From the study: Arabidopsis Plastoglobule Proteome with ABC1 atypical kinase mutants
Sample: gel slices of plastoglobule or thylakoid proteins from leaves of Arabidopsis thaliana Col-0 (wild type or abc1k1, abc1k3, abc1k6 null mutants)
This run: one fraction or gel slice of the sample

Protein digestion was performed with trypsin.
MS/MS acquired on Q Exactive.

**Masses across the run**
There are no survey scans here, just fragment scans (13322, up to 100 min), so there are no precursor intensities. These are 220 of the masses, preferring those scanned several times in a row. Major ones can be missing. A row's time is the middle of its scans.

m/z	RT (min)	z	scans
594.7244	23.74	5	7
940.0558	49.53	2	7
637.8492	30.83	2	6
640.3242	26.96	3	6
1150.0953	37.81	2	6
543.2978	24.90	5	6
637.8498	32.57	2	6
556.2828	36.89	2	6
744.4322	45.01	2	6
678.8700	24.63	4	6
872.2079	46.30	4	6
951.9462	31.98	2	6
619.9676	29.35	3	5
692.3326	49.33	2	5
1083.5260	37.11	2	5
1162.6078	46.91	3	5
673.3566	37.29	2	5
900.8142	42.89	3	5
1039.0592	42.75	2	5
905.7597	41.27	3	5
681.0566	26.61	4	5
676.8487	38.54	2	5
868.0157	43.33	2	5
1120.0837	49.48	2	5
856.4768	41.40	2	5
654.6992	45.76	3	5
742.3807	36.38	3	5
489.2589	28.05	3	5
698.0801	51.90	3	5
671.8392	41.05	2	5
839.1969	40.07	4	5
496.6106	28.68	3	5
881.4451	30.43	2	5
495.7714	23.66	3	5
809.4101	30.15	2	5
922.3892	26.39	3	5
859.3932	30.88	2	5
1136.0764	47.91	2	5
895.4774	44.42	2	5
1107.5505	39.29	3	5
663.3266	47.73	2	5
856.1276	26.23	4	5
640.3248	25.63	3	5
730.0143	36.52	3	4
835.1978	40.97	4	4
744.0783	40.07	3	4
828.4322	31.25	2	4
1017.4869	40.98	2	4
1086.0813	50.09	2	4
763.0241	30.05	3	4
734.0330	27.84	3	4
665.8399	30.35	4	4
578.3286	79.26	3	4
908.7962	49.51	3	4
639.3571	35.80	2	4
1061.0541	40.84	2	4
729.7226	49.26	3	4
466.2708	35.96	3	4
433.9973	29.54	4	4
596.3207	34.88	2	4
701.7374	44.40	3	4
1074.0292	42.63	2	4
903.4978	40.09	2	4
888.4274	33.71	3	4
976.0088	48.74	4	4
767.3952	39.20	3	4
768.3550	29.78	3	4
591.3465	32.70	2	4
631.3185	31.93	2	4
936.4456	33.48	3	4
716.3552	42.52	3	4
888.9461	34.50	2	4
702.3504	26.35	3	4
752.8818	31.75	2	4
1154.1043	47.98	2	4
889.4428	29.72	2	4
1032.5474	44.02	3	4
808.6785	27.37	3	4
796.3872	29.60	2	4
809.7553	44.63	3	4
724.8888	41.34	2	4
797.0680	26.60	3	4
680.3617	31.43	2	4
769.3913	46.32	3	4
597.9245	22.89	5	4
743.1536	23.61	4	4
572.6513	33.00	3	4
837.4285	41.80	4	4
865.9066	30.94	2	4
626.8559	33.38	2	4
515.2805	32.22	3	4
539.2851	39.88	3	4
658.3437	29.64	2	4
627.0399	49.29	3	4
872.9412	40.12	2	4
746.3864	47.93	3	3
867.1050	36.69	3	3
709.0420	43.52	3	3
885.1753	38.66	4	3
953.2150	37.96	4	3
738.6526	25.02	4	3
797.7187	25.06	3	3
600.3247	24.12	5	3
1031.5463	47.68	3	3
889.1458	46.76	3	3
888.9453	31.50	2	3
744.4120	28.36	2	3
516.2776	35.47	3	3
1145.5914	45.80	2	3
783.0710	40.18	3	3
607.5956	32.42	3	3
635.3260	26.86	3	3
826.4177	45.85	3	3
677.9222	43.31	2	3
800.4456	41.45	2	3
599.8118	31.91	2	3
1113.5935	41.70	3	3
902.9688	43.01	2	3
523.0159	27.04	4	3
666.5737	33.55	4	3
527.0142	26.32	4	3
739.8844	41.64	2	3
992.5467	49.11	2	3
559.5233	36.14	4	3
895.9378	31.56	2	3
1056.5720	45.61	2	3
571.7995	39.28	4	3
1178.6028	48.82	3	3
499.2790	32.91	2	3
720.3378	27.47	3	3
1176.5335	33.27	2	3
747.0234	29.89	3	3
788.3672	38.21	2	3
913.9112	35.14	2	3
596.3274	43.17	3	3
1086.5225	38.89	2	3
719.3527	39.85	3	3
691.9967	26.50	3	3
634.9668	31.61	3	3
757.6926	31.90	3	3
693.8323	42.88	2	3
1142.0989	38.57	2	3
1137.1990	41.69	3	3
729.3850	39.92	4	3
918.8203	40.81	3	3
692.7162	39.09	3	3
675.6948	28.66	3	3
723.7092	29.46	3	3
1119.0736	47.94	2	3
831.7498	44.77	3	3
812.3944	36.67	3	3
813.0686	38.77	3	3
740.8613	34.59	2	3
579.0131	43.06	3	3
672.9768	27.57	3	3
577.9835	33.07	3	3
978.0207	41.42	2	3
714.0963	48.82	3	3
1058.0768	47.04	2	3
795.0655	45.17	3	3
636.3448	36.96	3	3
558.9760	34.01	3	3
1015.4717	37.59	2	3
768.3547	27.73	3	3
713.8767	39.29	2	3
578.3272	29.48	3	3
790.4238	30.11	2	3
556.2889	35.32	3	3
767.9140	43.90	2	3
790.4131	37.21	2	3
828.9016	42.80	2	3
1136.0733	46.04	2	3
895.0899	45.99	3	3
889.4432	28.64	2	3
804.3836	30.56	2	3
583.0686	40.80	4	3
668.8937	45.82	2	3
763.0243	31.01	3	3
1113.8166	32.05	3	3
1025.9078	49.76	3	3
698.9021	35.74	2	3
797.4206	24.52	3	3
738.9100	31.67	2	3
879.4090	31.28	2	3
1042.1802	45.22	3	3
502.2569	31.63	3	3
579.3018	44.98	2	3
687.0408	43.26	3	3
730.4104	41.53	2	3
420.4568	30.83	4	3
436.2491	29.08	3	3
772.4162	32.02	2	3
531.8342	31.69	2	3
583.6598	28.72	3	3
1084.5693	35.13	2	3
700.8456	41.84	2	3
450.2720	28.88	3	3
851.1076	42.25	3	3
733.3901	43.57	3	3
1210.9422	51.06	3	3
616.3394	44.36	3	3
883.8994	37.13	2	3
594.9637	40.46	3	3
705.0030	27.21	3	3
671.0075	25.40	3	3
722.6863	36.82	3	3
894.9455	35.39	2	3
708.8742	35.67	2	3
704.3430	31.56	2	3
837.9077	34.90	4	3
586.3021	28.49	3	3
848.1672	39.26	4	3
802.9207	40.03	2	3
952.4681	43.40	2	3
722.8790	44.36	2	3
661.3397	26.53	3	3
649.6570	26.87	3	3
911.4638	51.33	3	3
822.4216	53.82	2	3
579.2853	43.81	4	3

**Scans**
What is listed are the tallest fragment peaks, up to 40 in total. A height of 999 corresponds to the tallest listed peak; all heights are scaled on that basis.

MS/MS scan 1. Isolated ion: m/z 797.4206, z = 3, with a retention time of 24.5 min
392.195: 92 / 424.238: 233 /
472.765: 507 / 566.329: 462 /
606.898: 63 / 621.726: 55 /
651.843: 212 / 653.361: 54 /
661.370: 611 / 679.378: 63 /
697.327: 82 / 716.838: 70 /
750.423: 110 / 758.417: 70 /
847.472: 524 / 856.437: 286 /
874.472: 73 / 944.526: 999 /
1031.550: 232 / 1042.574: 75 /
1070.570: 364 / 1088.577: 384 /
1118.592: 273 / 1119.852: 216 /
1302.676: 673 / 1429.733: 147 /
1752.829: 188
What it could be:
1. EPQKPVPPSQPSSSPPPSPPPQK: 0.90
Source protein: Light-harvesting complex-like protein OHP2, chloroplastic (OHP2, Q9FEC1)
Assignments:
  944.526 y9
  1302.676 y13
  661.370 b6-H2O
  847.472 y8
  472.765 y9++
  566.329 y5
  1088.577 b10
  1070.570 b10-H2O
  856.437 y17++
  1118.592 y11
  424.238 y8++
  1031.550 y10
  651.843 y13++
  750.423 y7
  758.417 b7-H2O
  679.378 b6
  653.361 y6

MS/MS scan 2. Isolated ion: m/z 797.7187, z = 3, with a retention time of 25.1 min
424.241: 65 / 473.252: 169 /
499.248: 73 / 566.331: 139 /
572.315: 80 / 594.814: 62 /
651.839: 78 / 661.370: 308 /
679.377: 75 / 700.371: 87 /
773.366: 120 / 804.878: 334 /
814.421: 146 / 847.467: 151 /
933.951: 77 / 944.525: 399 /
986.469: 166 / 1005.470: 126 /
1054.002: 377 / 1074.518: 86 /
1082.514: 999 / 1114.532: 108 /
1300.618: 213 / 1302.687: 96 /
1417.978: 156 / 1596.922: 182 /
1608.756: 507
What it could be:
1. NLGPGSEKPPNADQGDNQVSNPR: 0.90
Source protein: At5g13560 (At5g13560, Q8GY46)
Assignments:
  1082.514 y21++
  1608.756 y15
  1054.002 y20++
  804.878 y15++
  1300.618 y12
  473.252 y4
  986.469 y9
  814.421 y7
  1005.470 y19++
  1114.532 y10
  700.371 y6
  1074.518 b11-NH3
  572.315 y5

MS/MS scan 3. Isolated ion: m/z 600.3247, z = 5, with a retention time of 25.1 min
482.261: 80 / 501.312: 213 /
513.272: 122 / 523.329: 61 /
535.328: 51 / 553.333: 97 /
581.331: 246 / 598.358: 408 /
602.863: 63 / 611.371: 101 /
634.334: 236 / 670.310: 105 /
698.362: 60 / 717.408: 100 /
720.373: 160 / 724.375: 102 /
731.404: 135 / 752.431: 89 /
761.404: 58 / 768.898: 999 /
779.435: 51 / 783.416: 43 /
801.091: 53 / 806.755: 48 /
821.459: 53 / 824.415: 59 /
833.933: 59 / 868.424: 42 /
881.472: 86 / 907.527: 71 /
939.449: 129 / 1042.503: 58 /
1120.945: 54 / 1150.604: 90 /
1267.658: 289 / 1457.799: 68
What it could be:
1. [Formyl]-EVKPVPTKPVTQEPTAPKEDEAPPKEK: 0.30
Source protein: Protein TIC 62, chloroplastic (TIC62, Q8H0U5), if the peptide is right
Assignments:
  768.898 y14++
  598.358 y5
  1267.658 y11
  581.331 b5
  634.334 y11++
  501.312 y4
  720.373 y13++
  731.404 b13++
  939.449 y17-NH3++
  670.310 int. PKEDEA
  553.333 a5
  482.261 b4
  907.527 b8
  523.329 int. PVPTK
  824.415 y15-H2O++
  1042.503 y9
  821.459 b15-H2O++
  779.435 b7

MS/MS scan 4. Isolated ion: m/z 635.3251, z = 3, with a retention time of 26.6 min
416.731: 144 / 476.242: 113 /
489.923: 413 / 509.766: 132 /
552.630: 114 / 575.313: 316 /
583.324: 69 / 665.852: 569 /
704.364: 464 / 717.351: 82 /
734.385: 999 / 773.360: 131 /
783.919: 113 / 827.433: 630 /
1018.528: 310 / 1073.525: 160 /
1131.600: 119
What it could be:
1. SYSVHGAALGEKEVEATR: 0.99
Source protein: Transketolase-1, chloroplastic (TKL-1, Q8RWV0) (or a close relative)
Assignments:
  734.385 y14++
  827.433 y16++
  665.852 y13++
  704.364 y6
  575.313 y5
  1018.528 y9
  416.731 y7++
  509.766 y9++
  773.360 b8
  1131.600 y10
  476.242 y4
  783.919 y15++

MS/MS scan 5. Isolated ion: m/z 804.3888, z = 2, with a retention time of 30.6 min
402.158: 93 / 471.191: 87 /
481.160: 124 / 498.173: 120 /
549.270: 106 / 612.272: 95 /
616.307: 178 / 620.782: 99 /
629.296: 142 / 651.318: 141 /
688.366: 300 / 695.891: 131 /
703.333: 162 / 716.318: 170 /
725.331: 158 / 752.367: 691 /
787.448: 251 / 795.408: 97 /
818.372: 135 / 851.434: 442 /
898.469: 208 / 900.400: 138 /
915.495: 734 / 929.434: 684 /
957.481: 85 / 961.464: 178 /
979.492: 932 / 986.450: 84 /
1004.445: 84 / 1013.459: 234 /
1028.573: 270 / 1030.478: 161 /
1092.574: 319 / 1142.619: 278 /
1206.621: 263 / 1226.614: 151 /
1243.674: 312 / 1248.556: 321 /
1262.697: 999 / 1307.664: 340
What it could be:
1. NGETNIQVTTDLM[Oxidation]R: 0.99
Source protein: Fatty acid amide hydrolase (FAAH, Q7XJJ7)
Assignments:
  979.492 y8
  915.495 y8-CH4SO
  752.367 y6
  851.434 y7
  1307.664 y11
  1092.574 y9
  1243.674 y11-CH4SO
  688.366 y6-CH4SO
  1142.619 y10-CH4SO
  1028.573 y9-CH4SO
  1206.621 y10
  961.464 y8-H2O
  629.296 b6
  651.318 y5
  612.272 b6-NH3
  402.158 b4
  957.481 b9

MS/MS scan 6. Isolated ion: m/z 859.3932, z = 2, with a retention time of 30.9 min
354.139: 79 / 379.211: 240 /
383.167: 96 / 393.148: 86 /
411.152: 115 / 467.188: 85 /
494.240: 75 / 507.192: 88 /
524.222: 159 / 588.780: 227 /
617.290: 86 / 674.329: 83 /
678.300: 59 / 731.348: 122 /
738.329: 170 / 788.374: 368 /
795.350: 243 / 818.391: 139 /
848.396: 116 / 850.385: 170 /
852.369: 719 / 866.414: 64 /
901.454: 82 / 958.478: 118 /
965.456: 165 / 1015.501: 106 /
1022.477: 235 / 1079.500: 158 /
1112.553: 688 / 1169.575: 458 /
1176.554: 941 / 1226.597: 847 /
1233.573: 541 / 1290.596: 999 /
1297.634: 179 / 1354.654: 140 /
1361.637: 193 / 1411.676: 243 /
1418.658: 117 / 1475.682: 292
What it could be:
1. GGQGGAGGPGGLGGPM[Oxidation]DFGR: 0.99
Source protein: ATP-dependent zinc metalloprotease FTSH 5, chloroplastic (FTSH5, Q9FH02)
Assignments:
  1290.596 y14
  1176.554 y12
  1226.597 y14-CH4SO
  852.369 y8
  1112.553 y12-CH4SO
  1233.573 y13
  1169.575 y13-CH4SO
  788.374 y8-CH4SO
  1475.682 y17
  1411.676 y17-CH4SO
  795.350 y7
  379.211 y3
  1022.477 y10
  588.780 y12++
  1361.637 y15
  1297.634 y15-CH4SO
  850.385 precursor-H2O++
  738.329 y6
  965.456 y9
  524.222 b8-H2O
  1079.500 y11
  1354.654 y16-CH4SO
  731.348 y7-CH4SO
  958.478 y10-CH4SO
  1418.658 y16
  848.396 b12-H2O
  1015.501 y11-CH4SO
  507.192 int. PM[Oxidation]DF
  617.290 y13++
  674.329 y6-CH4SO
  901.454 y9-CH4SO
  494.240 y4
  866.414 b12
  678.300 b10-H2O

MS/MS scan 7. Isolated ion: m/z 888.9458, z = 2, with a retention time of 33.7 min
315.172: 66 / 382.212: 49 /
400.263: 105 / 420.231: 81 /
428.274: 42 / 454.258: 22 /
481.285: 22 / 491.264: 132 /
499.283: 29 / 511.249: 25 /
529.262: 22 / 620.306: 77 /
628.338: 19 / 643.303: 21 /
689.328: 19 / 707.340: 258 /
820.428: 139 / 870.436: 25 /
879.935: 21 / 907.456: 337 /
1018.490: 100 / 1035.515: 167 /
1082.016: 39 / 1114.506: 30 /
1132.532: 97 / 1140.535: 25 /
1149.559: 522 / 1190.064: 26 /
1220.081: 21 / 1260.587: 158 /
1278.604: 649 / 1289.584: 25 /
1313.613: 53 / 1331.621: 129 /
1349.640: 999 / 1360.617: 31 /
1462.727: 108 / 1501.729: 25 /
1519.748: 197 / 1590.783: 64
What it could be:
1. VSAGLAENQSLSEAWSK: 0.99
Source protein: a variant or close relative of Photosystem II CP47 reaction center protein (psbB, P56777)
Assignments:
  1349.640 y12
  1278.604 y11
  1149.559 y10
  907.456 y8
  707.340 y6
  1519.748 y14
  1035.515 y9
  1260.587 y11-H2O
  820.428 y7
  491.264 y4
  1331.621 y12-H2O
  1462.727 y13
  1018.490 y9-NH3
  1132.532 y10-NH3
  420.231 y3
  620.306 y5
  315.172 b4
  1590.783 y15
  870.436 b9
  1501.729 y14-H2O
  879.935 precursor-H2O++
  689.328 y6-H2O
  628.338 b7

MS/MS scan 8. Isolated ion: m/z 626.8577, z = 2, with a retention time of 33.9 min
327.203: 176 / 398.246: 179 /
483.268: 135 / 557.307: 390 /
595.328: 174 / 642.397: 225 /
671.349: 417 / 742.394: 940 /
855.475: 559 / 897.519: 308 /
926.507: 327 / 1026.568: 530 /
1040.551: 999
What it could be:
1. VINALANPIDGR: 0.99
Source protein: ATP synthase subunit alpha, chloroplastic (atpA, P56757)
Assignments:
  1040.551 y10
  742.394 y7
  855.475 y8
  671.349 y6
  557.307 y5
  926.507 y9
  398.246 b4
  327.203 b3

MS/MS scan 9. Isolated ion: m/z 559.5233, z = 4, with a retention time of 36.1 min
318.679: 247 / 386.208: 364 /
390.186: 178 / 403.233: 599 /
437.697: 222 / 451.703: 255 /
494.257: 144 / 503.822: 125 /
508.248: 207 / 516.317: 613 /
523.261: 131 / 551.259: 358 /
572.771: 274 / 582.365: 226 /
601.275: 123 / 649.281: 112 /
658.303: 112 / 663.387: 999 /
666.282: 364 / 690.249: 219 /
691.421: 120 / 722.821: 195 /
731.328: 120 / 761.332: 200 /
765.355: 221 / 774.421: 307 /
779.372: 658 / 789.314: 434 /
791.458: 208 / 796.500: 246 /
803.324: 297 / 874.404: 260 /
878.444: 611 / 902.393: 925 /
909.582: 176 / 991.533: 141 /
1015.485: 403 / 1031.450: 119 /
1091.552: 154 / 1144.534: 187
What it could be:
1. LGEHNIDVLEGNEQFINAAK plus an aluminium ion in place of three protons (+23.958 Da), site not determined: 0.90
Source protein: Trypsin (P00761, Sus scrofa), a common contaminant
Assignments:
  663.387 y6
  902.393 b8
  516.317 y5
  403.233 y4
  1015.485 b9
  386.208 y4-NH3
  551.259 b5
  774.421 y7-NH3
  803.324 b7
  572.771 b10++
  874.404 a8
  451.703 b8++
  508.248 b9++
  722.821 b13++
  1144.534 b10
  1091.552 y10
  523.261 a5
  601.275 b11++
  658.303 b12++

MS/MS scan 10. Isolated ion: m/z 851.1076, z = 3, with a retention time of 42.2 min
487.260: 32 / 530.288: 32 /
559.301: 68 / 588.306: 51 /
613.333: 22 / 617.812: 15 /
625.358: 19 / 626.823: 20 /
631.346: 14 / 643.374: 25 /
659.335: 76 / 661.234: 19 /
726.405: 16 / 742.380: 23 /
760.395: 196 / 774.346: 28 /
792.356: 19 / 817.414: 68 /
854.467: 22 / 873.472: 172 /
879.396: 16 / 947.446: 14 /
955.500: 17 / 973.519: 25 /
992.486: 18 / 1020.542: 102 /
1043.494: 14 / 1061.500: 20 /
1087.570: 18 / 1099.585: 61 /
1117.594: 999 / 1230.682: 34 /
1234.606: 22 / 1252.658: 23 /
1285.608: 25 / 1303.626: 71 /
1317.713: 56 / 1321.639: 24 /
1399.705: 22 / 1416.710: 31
What it could be:
1. IELSSLTQTNM[Oxidation]SLPFITATADGPK: 0.99
Source protein: Heat shock 70 kDa protein 6, chloroplastic (HSP70-6, Q9STW6) (or a close relative)
Assignments:
  1117.594 y11
  760.395 y8
  873.472 y9
  1020.542 y10
  659.335 y7
  1303.626 b12-H2O
  559.301 y11++
  1099.585 y11-H2O
  1317.713 y13
  588.306 y6
  1230.682 y12
  530.288 b5
  1416.710 b13-H2O
  643.374 b6
  973.519 b9
  1321.639 b12
  742.380 y8-H2O
  854.467 b8-H2O
  1234.606 b11
  625.358 b6-H2O
  1087.570 b10
  726.405 b7-H2O
  631.346 int. PFITAT

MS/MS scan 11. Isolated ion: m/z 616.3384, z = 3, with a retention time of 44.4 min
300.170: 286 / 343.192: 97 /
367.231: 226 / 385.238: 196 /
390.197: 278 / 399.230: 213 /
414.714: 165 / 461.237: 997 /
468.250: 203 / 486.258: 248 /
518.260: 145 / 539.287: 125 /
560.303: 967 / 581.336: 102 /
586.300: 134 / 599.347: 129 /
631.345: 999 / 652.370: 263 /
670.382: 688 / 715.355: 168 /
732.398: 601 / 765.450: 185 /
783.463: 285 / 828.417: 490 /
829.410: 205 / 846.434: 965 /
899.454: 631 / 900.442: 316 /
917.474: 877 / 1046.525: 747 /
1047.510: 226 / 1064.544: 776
What it could be:
1. IASLVADIFANTAVAENK: 0.98
Source protein: Protein PLASTID TRANSCRIPTIONALLY ACTIVE 16, chloroplastic (PTAC16, Q9STF2)
Assignments:
  631.345 y6
  461.237 y4
  560.303 y5
  846.434 y8
  917.474 y9
  1064.544 y10
  1046.525 y10-H2O
  670.382 b7
  899.454 y9-H2O
  732.398 y7
  828.417 y8-H2O
  900.442 y9-NH3
  783.463 b8
  390.197 y3
  652.370 b7-H2O
  367.231 b4-H2O
  1047.510 y10-NH3
  829.410 y8-NH3
  385.238 b4
  765.450 b8-H2O
  715.355 y7-NH3
  414.714 y8-H2O++

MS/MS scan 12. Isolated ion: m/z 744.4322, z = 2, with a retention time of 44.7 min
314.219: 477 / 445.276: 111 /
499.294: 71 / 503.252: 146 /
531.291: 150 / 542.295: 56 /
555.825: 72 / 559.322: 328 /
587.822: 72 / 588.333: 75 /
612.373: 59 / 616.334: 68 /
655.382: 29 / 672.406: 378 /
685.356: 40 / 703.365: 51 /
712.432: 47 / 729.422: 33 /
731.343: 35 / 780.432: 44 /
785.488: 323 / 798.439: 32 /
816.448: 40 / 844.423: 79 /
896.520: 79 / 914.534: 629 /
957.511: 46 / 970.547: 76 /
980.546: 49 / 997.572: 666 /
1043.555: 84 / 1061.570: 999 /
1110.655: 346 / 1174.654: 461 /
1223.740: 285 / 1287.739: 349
What it could be:
1. TVLIM[Oxidation]ELINNIAK: 0.99
Source protein: ATP synthase subunit beta, chloroplastic (atpB, P19366)
Assignments:
  1061.570 y9
  997.572 y9-CH4SO
  914.534 y8
  1174.654 y10
  672.406 y6
  1287.739 y11
  1110.655 y10-CH4SO
  559.322 y5
  785.488 y7
  1223.740 y11-CH4SO
  531.291 y9++
  503.252 int. LIM[Oxidation]E
  445.276 y4
  1043.555 y9-H2O
  896.520 y8-H2O
  587.822 y10++
  542.295 y5-NH3
  703.365 b6
  712.432 precursor-CH4SO++
  685.356 b6-H2O
  816.448 b7
  798.439 b7-H2O
  655.382 y6-NH3

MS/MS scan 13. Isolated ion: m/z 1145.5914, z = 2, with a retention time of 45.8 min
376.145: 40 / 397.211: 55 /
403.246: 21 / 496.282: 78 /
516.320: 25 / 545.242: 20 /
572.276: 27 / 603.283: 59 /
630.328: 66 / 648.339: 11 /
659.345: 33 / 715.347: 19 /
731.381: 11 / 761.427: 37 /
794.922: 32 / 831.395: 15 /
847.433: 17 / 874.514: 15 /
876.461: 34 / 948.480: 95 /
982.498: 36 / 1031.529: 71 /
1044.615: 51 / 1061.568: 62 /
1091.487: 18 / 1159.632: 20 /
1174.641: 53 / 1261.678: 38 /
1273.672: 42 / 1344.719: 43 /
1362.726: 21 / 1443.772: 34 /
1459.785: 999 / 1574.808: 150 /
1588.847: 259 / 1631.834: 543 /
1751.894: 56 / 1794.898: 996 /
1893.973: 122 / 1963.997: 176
What it could be:
1. LDPAVYGDPTSLITW[Oxidation]EIVER: 0.70
Source protein: Lipoxygenase 2, chloroplastic (LOX2, P38418), if the peptide is right
Assignments:
  1459.785 y12
  1794.898 y15
  1631.834 y14
  1574.808 y13
  1893.973 y16
  948.480 y7
  496.282 b5
  1031.529 y18++
  1061.568 y8
  603.283 int. PAVYGD
  397.211 b4
  1174.641 y9
  1344.719 y11-H2O
  1261.678 y10
  659.345 b6
  516.320 y4
  1362.726 y11
  847.433 y6
  831.395 b8

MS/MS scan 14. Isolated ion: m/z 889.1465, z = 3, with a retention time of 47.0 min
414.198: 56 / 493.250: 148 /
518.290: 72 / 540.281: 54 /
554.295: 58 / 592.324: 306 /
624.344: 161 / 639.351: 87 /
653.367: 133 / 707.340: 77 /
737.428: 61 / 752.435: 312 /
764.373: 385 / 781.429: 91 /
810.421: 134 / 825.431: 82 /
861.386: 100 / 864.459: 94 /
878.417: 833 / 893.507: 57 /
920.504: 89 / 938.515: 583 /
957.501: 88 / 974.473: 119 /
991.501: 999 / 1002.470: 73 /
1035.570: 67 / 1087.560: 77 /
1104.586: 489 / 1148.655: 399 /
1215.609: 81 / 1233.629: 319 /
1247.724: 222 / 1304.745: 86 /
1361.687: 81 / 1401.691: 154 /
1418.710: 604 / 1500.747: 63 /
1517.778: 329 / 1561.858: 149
What it could be:
1. IGPSAQVVWPIVGQEILNGDVGGGFR: 0.99
Source protein: Photosystem I P700 chlorophyll a apoprotein A1 (psaA, P56766)
Assignments:
  991.501 y10
  878.417 y9
  1418.710 y14
  938.515 b9
  1104.586 y11
  1148.655 b11
  764.373 y8
  1517.778 y15
  1233.629 y12
  752.435 b8
  592.324 y6
  1247.724 b12
  1401.691 y14-NH3
  1561.858 b15
  493.250 y5
  653.367 b7
  974.473 y10-NH3
  861.386 y9-NH3
  864.459 y17++
  920.504 b9-H2O
  957.501 y18++
  1304.745 b13
  1361.687 y13
  1215.609 y12-H2O
  1087.560 y11-NH3
  1035.570 b10
  1500.747 y15-NH3
  554.295 b6
  414.198 int. VGQE

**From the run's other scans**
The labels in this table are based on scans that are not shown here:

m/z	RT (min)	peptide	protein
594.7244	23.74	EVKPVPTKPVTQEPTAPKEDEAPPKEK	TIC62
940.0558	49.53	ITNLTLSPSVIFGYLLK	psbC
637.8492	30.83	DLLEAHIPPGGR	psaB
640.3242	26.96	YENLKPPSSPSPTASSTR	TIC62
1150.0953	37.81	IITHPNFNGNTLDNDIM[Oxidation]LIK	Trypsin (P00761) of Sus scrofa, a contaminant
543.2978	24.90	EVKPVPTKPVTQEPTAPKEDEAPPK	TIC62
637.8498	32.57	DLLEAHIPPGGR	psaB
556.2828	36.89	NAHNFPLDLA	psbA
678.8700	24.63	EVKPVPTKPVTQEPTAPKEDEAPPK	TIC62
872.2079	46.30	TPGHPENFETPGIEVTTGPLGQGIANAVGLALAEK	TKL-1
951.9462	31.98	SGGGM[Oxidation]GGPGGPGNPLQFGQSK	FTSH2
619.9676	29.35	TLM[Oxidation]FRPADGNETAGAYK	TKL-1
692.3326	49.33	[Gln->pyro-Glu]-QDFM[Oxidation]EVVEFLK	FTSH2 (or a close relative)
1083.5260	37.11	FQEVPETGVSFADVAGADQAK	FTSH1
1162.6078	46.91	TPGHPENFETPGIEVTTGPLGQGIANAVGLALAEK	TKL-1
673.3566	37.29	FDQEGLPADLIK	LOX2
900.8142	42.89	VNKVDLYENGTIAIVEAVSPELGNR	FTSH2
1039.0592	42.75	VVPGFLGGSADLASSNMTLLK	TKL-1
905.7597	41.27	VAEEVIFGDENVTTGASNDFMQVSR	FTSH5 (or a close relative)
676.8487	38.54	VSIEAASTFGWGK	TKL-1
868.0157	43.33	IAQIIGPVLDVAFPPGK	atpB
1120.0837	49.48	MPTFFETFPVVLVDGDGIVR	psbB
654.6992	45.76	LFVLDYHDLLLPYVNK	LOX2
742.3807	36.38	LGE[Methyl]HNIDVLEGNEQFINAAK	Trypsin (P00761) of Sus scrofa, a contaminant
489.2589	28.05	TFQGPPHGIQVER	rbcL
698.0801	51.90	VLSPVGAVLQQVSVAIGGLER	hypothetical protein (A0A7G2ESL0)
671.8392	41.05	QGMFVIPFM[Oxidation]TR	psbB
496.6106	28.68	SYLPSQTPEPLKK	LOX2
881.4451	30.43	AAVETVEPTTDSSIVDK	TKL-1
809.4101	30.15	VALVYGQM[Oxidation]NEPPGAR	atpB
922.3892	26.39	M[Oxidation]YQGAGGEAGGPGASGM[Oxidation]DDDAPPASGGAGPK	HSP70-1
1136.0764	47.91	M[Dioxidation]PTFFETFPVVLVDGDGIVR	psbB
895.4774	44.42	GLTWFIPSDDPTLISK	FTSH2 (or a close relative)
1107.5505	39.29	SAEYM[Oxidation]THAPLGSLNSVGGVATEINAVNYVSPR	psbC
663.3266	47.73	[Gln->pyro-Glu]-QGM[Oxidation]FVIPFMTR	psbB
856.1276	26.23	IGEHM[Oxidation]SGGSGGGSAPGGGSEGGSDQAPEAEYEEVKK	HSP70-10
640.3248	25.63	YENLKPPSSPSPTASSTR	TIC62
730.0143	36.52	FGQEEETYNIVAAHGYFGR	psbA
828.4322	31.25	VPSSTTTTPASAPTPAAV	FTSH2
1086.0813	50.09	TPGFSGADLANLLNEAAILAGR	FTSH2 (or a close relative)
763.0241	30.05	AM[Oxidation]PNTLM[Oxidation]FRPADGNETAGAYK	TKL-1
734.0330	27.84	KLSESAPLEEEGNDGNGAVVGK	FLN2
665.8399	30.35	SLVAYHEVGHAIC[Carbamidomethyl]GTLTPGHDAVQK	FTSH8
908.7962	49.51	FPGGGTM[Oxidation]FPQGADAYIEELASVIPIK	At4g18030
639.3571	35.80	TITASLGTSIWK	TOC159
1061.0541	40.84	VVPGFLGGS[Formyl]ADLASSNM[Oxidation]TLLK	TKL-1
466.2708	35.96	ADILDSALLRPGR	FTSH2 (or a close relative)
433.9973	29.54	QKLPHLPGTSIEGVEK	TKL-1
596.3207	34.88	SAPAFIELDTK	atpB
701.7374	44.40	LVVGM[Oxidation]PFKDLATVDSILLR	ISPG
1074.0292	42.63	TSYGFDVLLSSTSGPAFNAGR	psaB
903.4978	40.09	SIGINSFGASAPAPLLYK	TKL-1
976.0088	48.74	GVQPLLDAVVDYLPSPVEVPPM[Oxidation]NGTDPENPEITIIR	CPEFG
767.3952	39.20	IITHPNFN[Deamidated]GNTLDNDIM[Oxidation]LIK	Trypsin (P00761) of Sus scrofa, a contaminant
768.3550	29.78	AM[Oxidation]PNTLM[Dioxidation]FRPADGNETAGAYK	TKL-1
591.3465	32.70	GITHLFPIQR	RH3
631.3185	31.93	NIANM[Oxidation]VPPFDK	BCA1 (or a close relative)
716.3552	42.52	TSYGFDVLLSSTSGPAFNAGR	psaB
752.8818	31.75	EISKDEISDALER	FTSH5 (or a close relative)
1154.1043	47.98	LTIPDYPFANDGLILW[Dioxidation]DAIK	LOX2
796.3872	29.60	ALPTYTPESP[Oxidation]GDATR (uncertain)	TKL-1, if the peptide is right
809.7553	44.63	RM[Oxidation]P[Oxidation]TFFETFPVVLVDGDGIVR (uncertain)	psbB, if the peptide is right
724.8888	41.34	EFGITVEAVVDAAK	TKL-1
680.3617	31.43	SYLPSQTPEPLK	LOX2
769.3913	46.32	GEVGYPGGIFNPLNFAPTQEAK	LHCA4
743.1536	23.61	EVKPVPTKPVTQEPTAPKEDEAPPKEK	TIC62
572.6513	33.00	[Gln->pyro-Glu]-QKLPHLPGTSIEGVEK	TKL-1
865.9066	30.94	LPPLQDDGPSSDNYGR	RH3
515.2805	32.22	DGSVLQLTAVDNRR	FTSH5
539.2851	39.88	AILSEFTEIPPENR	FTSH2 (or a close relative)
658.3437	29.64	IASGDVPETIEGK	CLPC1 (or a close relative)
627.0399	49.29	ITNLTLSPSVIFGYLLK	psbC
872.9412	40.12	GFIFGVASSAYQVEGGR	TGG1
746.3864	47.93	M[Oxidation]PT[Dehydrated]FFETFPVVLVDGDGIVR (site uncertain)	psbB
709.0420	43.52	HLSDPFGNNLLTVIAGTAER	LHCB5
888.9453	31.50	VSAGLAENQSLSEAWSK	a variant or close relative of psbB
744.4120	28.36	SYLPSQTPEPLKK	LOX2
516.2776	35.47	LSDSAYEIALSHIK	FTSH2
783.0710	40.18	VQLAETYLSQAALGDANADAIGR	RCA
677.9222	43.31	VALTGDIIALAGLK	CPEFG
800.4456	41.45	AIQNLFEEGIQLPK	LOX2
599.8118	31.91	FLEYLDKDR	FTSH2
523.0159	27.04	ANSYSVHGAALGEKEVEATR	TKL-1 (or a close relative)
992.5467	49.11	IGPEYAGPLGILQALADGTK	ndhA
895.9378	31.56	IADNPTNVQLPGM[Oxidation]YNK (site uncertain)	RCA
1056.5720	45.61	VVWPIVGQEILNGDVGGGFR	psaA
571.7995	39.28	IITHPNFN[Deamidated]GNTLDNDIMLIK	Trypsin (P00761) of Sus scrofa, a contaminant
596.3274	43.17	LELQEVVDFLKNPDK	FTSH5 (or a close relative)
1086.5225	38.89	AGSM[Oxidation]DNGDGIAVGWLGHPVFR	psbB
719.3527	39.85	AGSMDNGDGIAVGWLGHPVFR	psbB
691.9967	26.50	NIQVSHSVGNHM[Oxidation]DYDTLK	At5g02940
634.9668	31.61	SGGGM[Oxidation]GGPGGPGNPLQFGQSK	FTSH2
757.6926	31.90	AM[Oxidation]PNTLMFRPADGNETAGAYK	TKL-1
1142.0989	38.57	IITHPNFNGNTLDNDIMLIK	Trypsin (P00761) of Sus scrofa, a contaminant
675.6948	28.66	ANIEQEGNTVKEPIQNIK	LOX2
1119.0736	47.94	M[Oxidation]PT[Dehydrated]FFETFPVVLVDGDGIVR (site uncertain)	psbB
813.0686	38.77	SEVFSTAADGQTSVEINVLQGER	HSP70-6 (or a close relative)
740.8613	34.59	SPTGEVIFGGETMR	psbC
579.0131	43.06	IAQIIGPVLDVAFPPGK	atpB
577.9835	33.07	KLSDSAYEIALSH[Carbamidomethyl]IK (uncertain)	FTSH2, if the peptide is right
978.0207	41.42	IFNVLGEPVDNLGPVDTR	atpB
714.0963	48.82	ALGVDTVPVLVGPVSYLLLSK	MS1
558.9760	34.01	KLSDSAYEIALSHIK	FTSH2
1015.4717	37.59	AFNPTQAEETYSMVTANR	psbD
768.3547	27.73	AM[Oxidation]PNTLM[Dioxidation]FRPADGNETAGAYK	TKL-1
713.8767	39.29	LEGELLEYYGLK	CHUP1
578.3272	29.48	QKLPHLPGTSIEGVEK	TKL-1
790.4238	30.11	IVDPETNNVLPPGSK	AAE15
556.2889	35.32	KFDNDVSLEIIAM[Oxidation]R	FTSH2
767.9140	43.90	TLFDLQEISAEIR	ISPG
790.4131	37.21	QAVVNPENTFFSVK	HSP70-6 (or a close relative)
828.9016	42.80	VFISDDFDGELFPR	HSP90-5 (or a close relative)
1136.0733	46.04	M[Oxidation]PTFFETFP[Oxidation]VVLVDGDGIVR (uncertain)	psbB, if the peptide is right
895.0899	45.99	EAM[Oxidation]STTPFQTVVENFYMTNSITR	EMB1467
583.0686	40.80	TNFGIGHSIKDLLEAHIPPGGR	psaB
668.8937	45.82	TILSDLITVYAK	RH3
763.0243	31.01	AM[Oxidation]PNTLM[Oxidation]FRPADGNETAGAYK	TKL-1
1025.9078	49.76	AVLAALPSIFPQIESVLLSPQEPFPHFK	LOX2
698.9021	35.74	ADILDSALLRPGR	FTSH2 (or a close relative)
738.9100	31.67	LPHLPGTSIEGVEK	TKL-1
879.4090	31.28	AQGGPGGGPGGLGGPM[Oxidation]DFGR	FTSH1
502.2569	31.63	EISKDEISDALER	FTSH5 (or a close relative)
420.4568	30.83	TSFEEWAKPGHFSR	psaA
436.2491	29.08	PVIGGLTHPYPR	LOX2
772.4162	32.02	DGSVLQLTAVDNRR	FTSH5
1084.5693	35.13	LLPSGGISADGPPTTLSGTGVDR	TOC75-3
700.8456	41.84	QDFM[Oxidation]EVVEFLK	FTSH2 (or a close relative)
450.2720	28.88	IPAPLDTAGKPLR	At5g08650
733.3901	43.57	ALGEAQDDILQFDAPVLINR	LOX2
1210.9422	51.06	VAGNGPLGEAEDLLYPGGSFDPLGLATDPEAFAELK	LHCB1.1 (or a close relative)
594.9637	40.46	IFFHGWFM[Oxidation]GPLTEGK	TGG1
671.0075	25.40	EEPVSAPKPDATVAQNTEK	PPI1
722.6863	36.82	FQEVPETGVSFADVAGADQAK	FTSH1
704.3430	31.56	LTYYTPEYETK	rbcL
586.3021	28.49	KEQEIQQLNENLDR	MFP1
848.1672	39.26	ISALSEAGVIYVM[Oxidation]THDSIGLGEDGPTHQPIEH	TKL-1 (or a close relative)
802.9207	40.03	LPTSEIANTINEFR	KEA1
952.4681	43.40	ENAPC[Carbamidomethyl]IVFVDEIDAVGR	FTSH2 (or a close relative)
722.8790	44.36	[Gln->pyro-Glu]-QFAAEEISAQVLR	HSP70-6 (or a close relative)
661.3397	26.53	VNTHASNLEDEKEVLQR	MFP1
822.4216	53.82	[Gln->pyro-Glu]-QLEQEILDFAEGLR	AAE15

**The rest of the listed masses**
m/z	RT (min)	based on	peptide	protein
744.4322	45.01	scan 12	TVLIM[Oxidation]ELINNIAK	atpB
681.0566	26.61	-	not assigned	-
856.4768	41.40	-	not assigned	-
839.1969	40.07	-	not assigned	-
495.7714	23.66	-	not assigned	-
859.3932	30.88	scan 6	GGQGGAGGPGGLGGPM[Oxidation]DFGR	FTSH5
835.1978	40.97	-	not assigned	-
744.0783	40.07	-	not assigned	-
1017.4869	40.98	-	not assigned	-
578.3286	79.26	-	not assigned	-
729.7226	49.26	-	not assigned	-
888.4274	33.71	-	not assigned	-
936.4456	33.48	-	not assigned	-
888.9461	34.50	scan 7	VSAGLAENQSLSEAWSK	a variant or close relative of psbB
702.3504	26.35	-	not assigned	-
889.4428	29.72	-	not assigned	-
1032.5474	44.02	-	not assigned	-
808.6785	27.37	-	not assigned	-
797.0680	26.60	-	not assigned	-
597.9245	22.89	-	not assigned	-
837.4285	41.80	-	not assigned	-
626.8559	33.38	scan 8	VINALANPIDGR	atpA
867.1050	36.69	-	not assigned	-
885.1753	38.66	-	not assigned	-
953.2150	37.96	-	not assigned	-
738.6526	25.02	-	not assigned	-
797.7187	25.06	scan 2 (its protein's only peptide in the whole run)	NLGPGSEKPPNADQGDNQVSNPR	At5g13560 (Q8GY46) (rests on one peptide)
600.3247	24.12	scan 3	[Formyl]-EVKPVPTKPVTQEPTAPKEDEAPPKEK (only a guess)	TIC62, if the peptide is right
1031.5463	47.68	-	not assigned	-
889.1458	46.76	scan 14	IGPSAQVVWPIVGQEILNGDVGGGFR	psaA
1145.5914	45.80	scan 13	LDPAVYGDPTSLITW[Oxidation]EIVER (uncertain)	LOX2, if the peptide is right
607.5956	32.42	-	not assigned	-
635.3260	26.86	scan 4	SYSVHGAALGEKEVEATR	TKL-1 (or a close relative)
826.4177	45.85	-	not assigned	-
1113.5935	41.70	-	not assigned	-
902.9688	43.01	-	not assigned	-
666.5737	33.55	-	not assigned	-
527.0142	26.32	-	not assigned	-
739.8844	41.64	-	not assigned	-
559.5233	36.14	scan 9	LGEHNIDVLEGNEQFINAAK and an aluminium ion in place of three protons (+23.958 Da), position not fixed by the fragments	Trypsin (P00761) of Sus scrofa, a contaminant
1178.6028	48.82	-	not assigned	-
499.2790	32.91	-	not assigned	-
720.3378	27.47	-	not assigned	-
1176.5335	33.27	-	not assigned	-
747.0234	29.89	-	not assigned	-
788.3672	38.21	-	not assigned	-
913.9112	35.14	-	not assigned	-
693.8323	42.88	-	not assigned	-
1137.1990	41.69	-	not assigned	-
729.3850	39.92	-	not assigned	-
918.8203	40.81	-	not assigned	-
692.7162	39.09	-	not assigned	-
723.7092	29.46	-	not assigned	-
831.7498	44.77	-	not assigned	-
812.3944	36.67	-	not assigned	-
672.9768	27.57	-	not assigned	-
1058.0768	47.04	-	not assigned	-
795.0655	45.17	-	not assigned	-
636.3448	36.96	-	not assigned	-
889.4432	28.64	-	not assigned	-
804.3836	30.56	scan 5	NGETNIQVTTDLM[Oxidation]R	FAAH
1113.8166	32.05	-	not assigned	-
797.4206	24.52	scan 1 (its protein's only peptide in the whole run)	EPQKPVPPSQPSSSPPPSPPPQK	OHP2 (rests on one peptide)
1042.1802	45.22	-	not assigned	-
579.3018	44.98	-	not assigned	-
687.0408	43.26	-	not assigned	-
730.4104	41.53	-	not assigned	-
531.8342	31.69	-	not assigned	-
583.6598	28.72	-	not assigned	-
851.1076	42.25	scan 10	IELSSLTQTNM[Oxidation]SLPFITATADGPK	HSP70-6 (or a close relative)
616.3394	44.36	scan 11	IASLVADIFANTAVAENK	PTAC16
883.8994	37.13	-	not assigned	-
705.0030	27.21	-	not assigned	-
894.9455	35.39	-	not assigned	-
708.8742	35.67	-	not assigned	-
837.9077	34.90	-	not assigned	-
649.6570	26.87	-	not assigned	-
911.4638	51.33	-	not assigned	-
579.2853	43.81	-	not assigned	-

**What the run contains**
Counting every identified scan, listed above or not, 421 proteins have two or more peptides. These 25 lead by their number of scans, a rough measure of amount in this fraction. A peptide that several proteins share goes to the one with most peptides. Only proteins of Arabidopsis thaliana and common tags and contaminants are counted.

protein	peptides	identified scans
Trypsin (P00761, Sus scrofa), a common contaminant	25	437
Photosystem II CP47 reaction center protein (psbB, P56777)	33	297
Transketolase-1, chloroplastic (TKL-1, Q8RWV0)	66	280
ATP-dependent zinc metalloprotease FTSH 2, chloroplastic (FTSH2, O80860)	49	240
ATP-dependent zinc metalloprotease FTSH 5, chloroplastic (FTSH5, Q9FH02)	32	196
Lipoxygenase 2, chloroplastic (LOX2, P38418)	53	146
Photosystem II CP43 reaction center protein (psbC, P56778)	20	114
Photosystem I P700 chlorophyll a apoprotein A1 (psaA, P56766)	30	97
Heat shock 70 kDa protein 6, chloroplastic (HSP70-6, Q9STW6)	33	89
Protein TIC 62, chloroplastic (TIC62, Q8H0U5)	29	84
Heat shock protein 90-5, chloroplastic (HSP90-5, Q9SIF2)	34	74
Elongation factor G, chloroplastic (CPEFG, Q9SI75)	24	63
ATP synthase subunit beta, chloroplastic (atpB, P19366)	20	63
Photosystem I P700 chlorophyll a apoprotein A2 (psaB, P56767)	18	62
MAR-binding filament-like protein 1 (MFP1, Q9LW85)	22	57
Chaperone protein ClpC1, chloroplastic (CLPC1, Q9FI56)	28	55
Ribulose bisphosphate carboxylase/oxygenase activase, chloroplastic (RCA, P10896)	16	53
Photosystem II D2 protein (psbD, P56761)	10	53
Alpha-glucan phosphorylase 2, cytosolic (PHS2, Q9SD76)	29	46
Myrosinase 1 (TGG1, P37702)	16	46
Heat shock 70 kDa protein 1 (HSP70-1, P22953)	17	45
Acetyl-coenzyme A carboxylase carboxyl transferase subunit alpha, chloroplastic (CAC3, Q9LD43)	28	43
4-hydroxy-3-methylbut-2-en-1-yl diphosphate synthase (ferredoxin), chloroplastic (ISPG, F4K0E8)	21	42
DEAD-box ATP-dependent RNA helicase 3, chloroplastic (RH3, Q8L7S8)	23	40
Ferredoxin-dependent glutamate synthase 1, chloroplastic/mitochondrial (GLU1, Q9ZNZ7)	27	39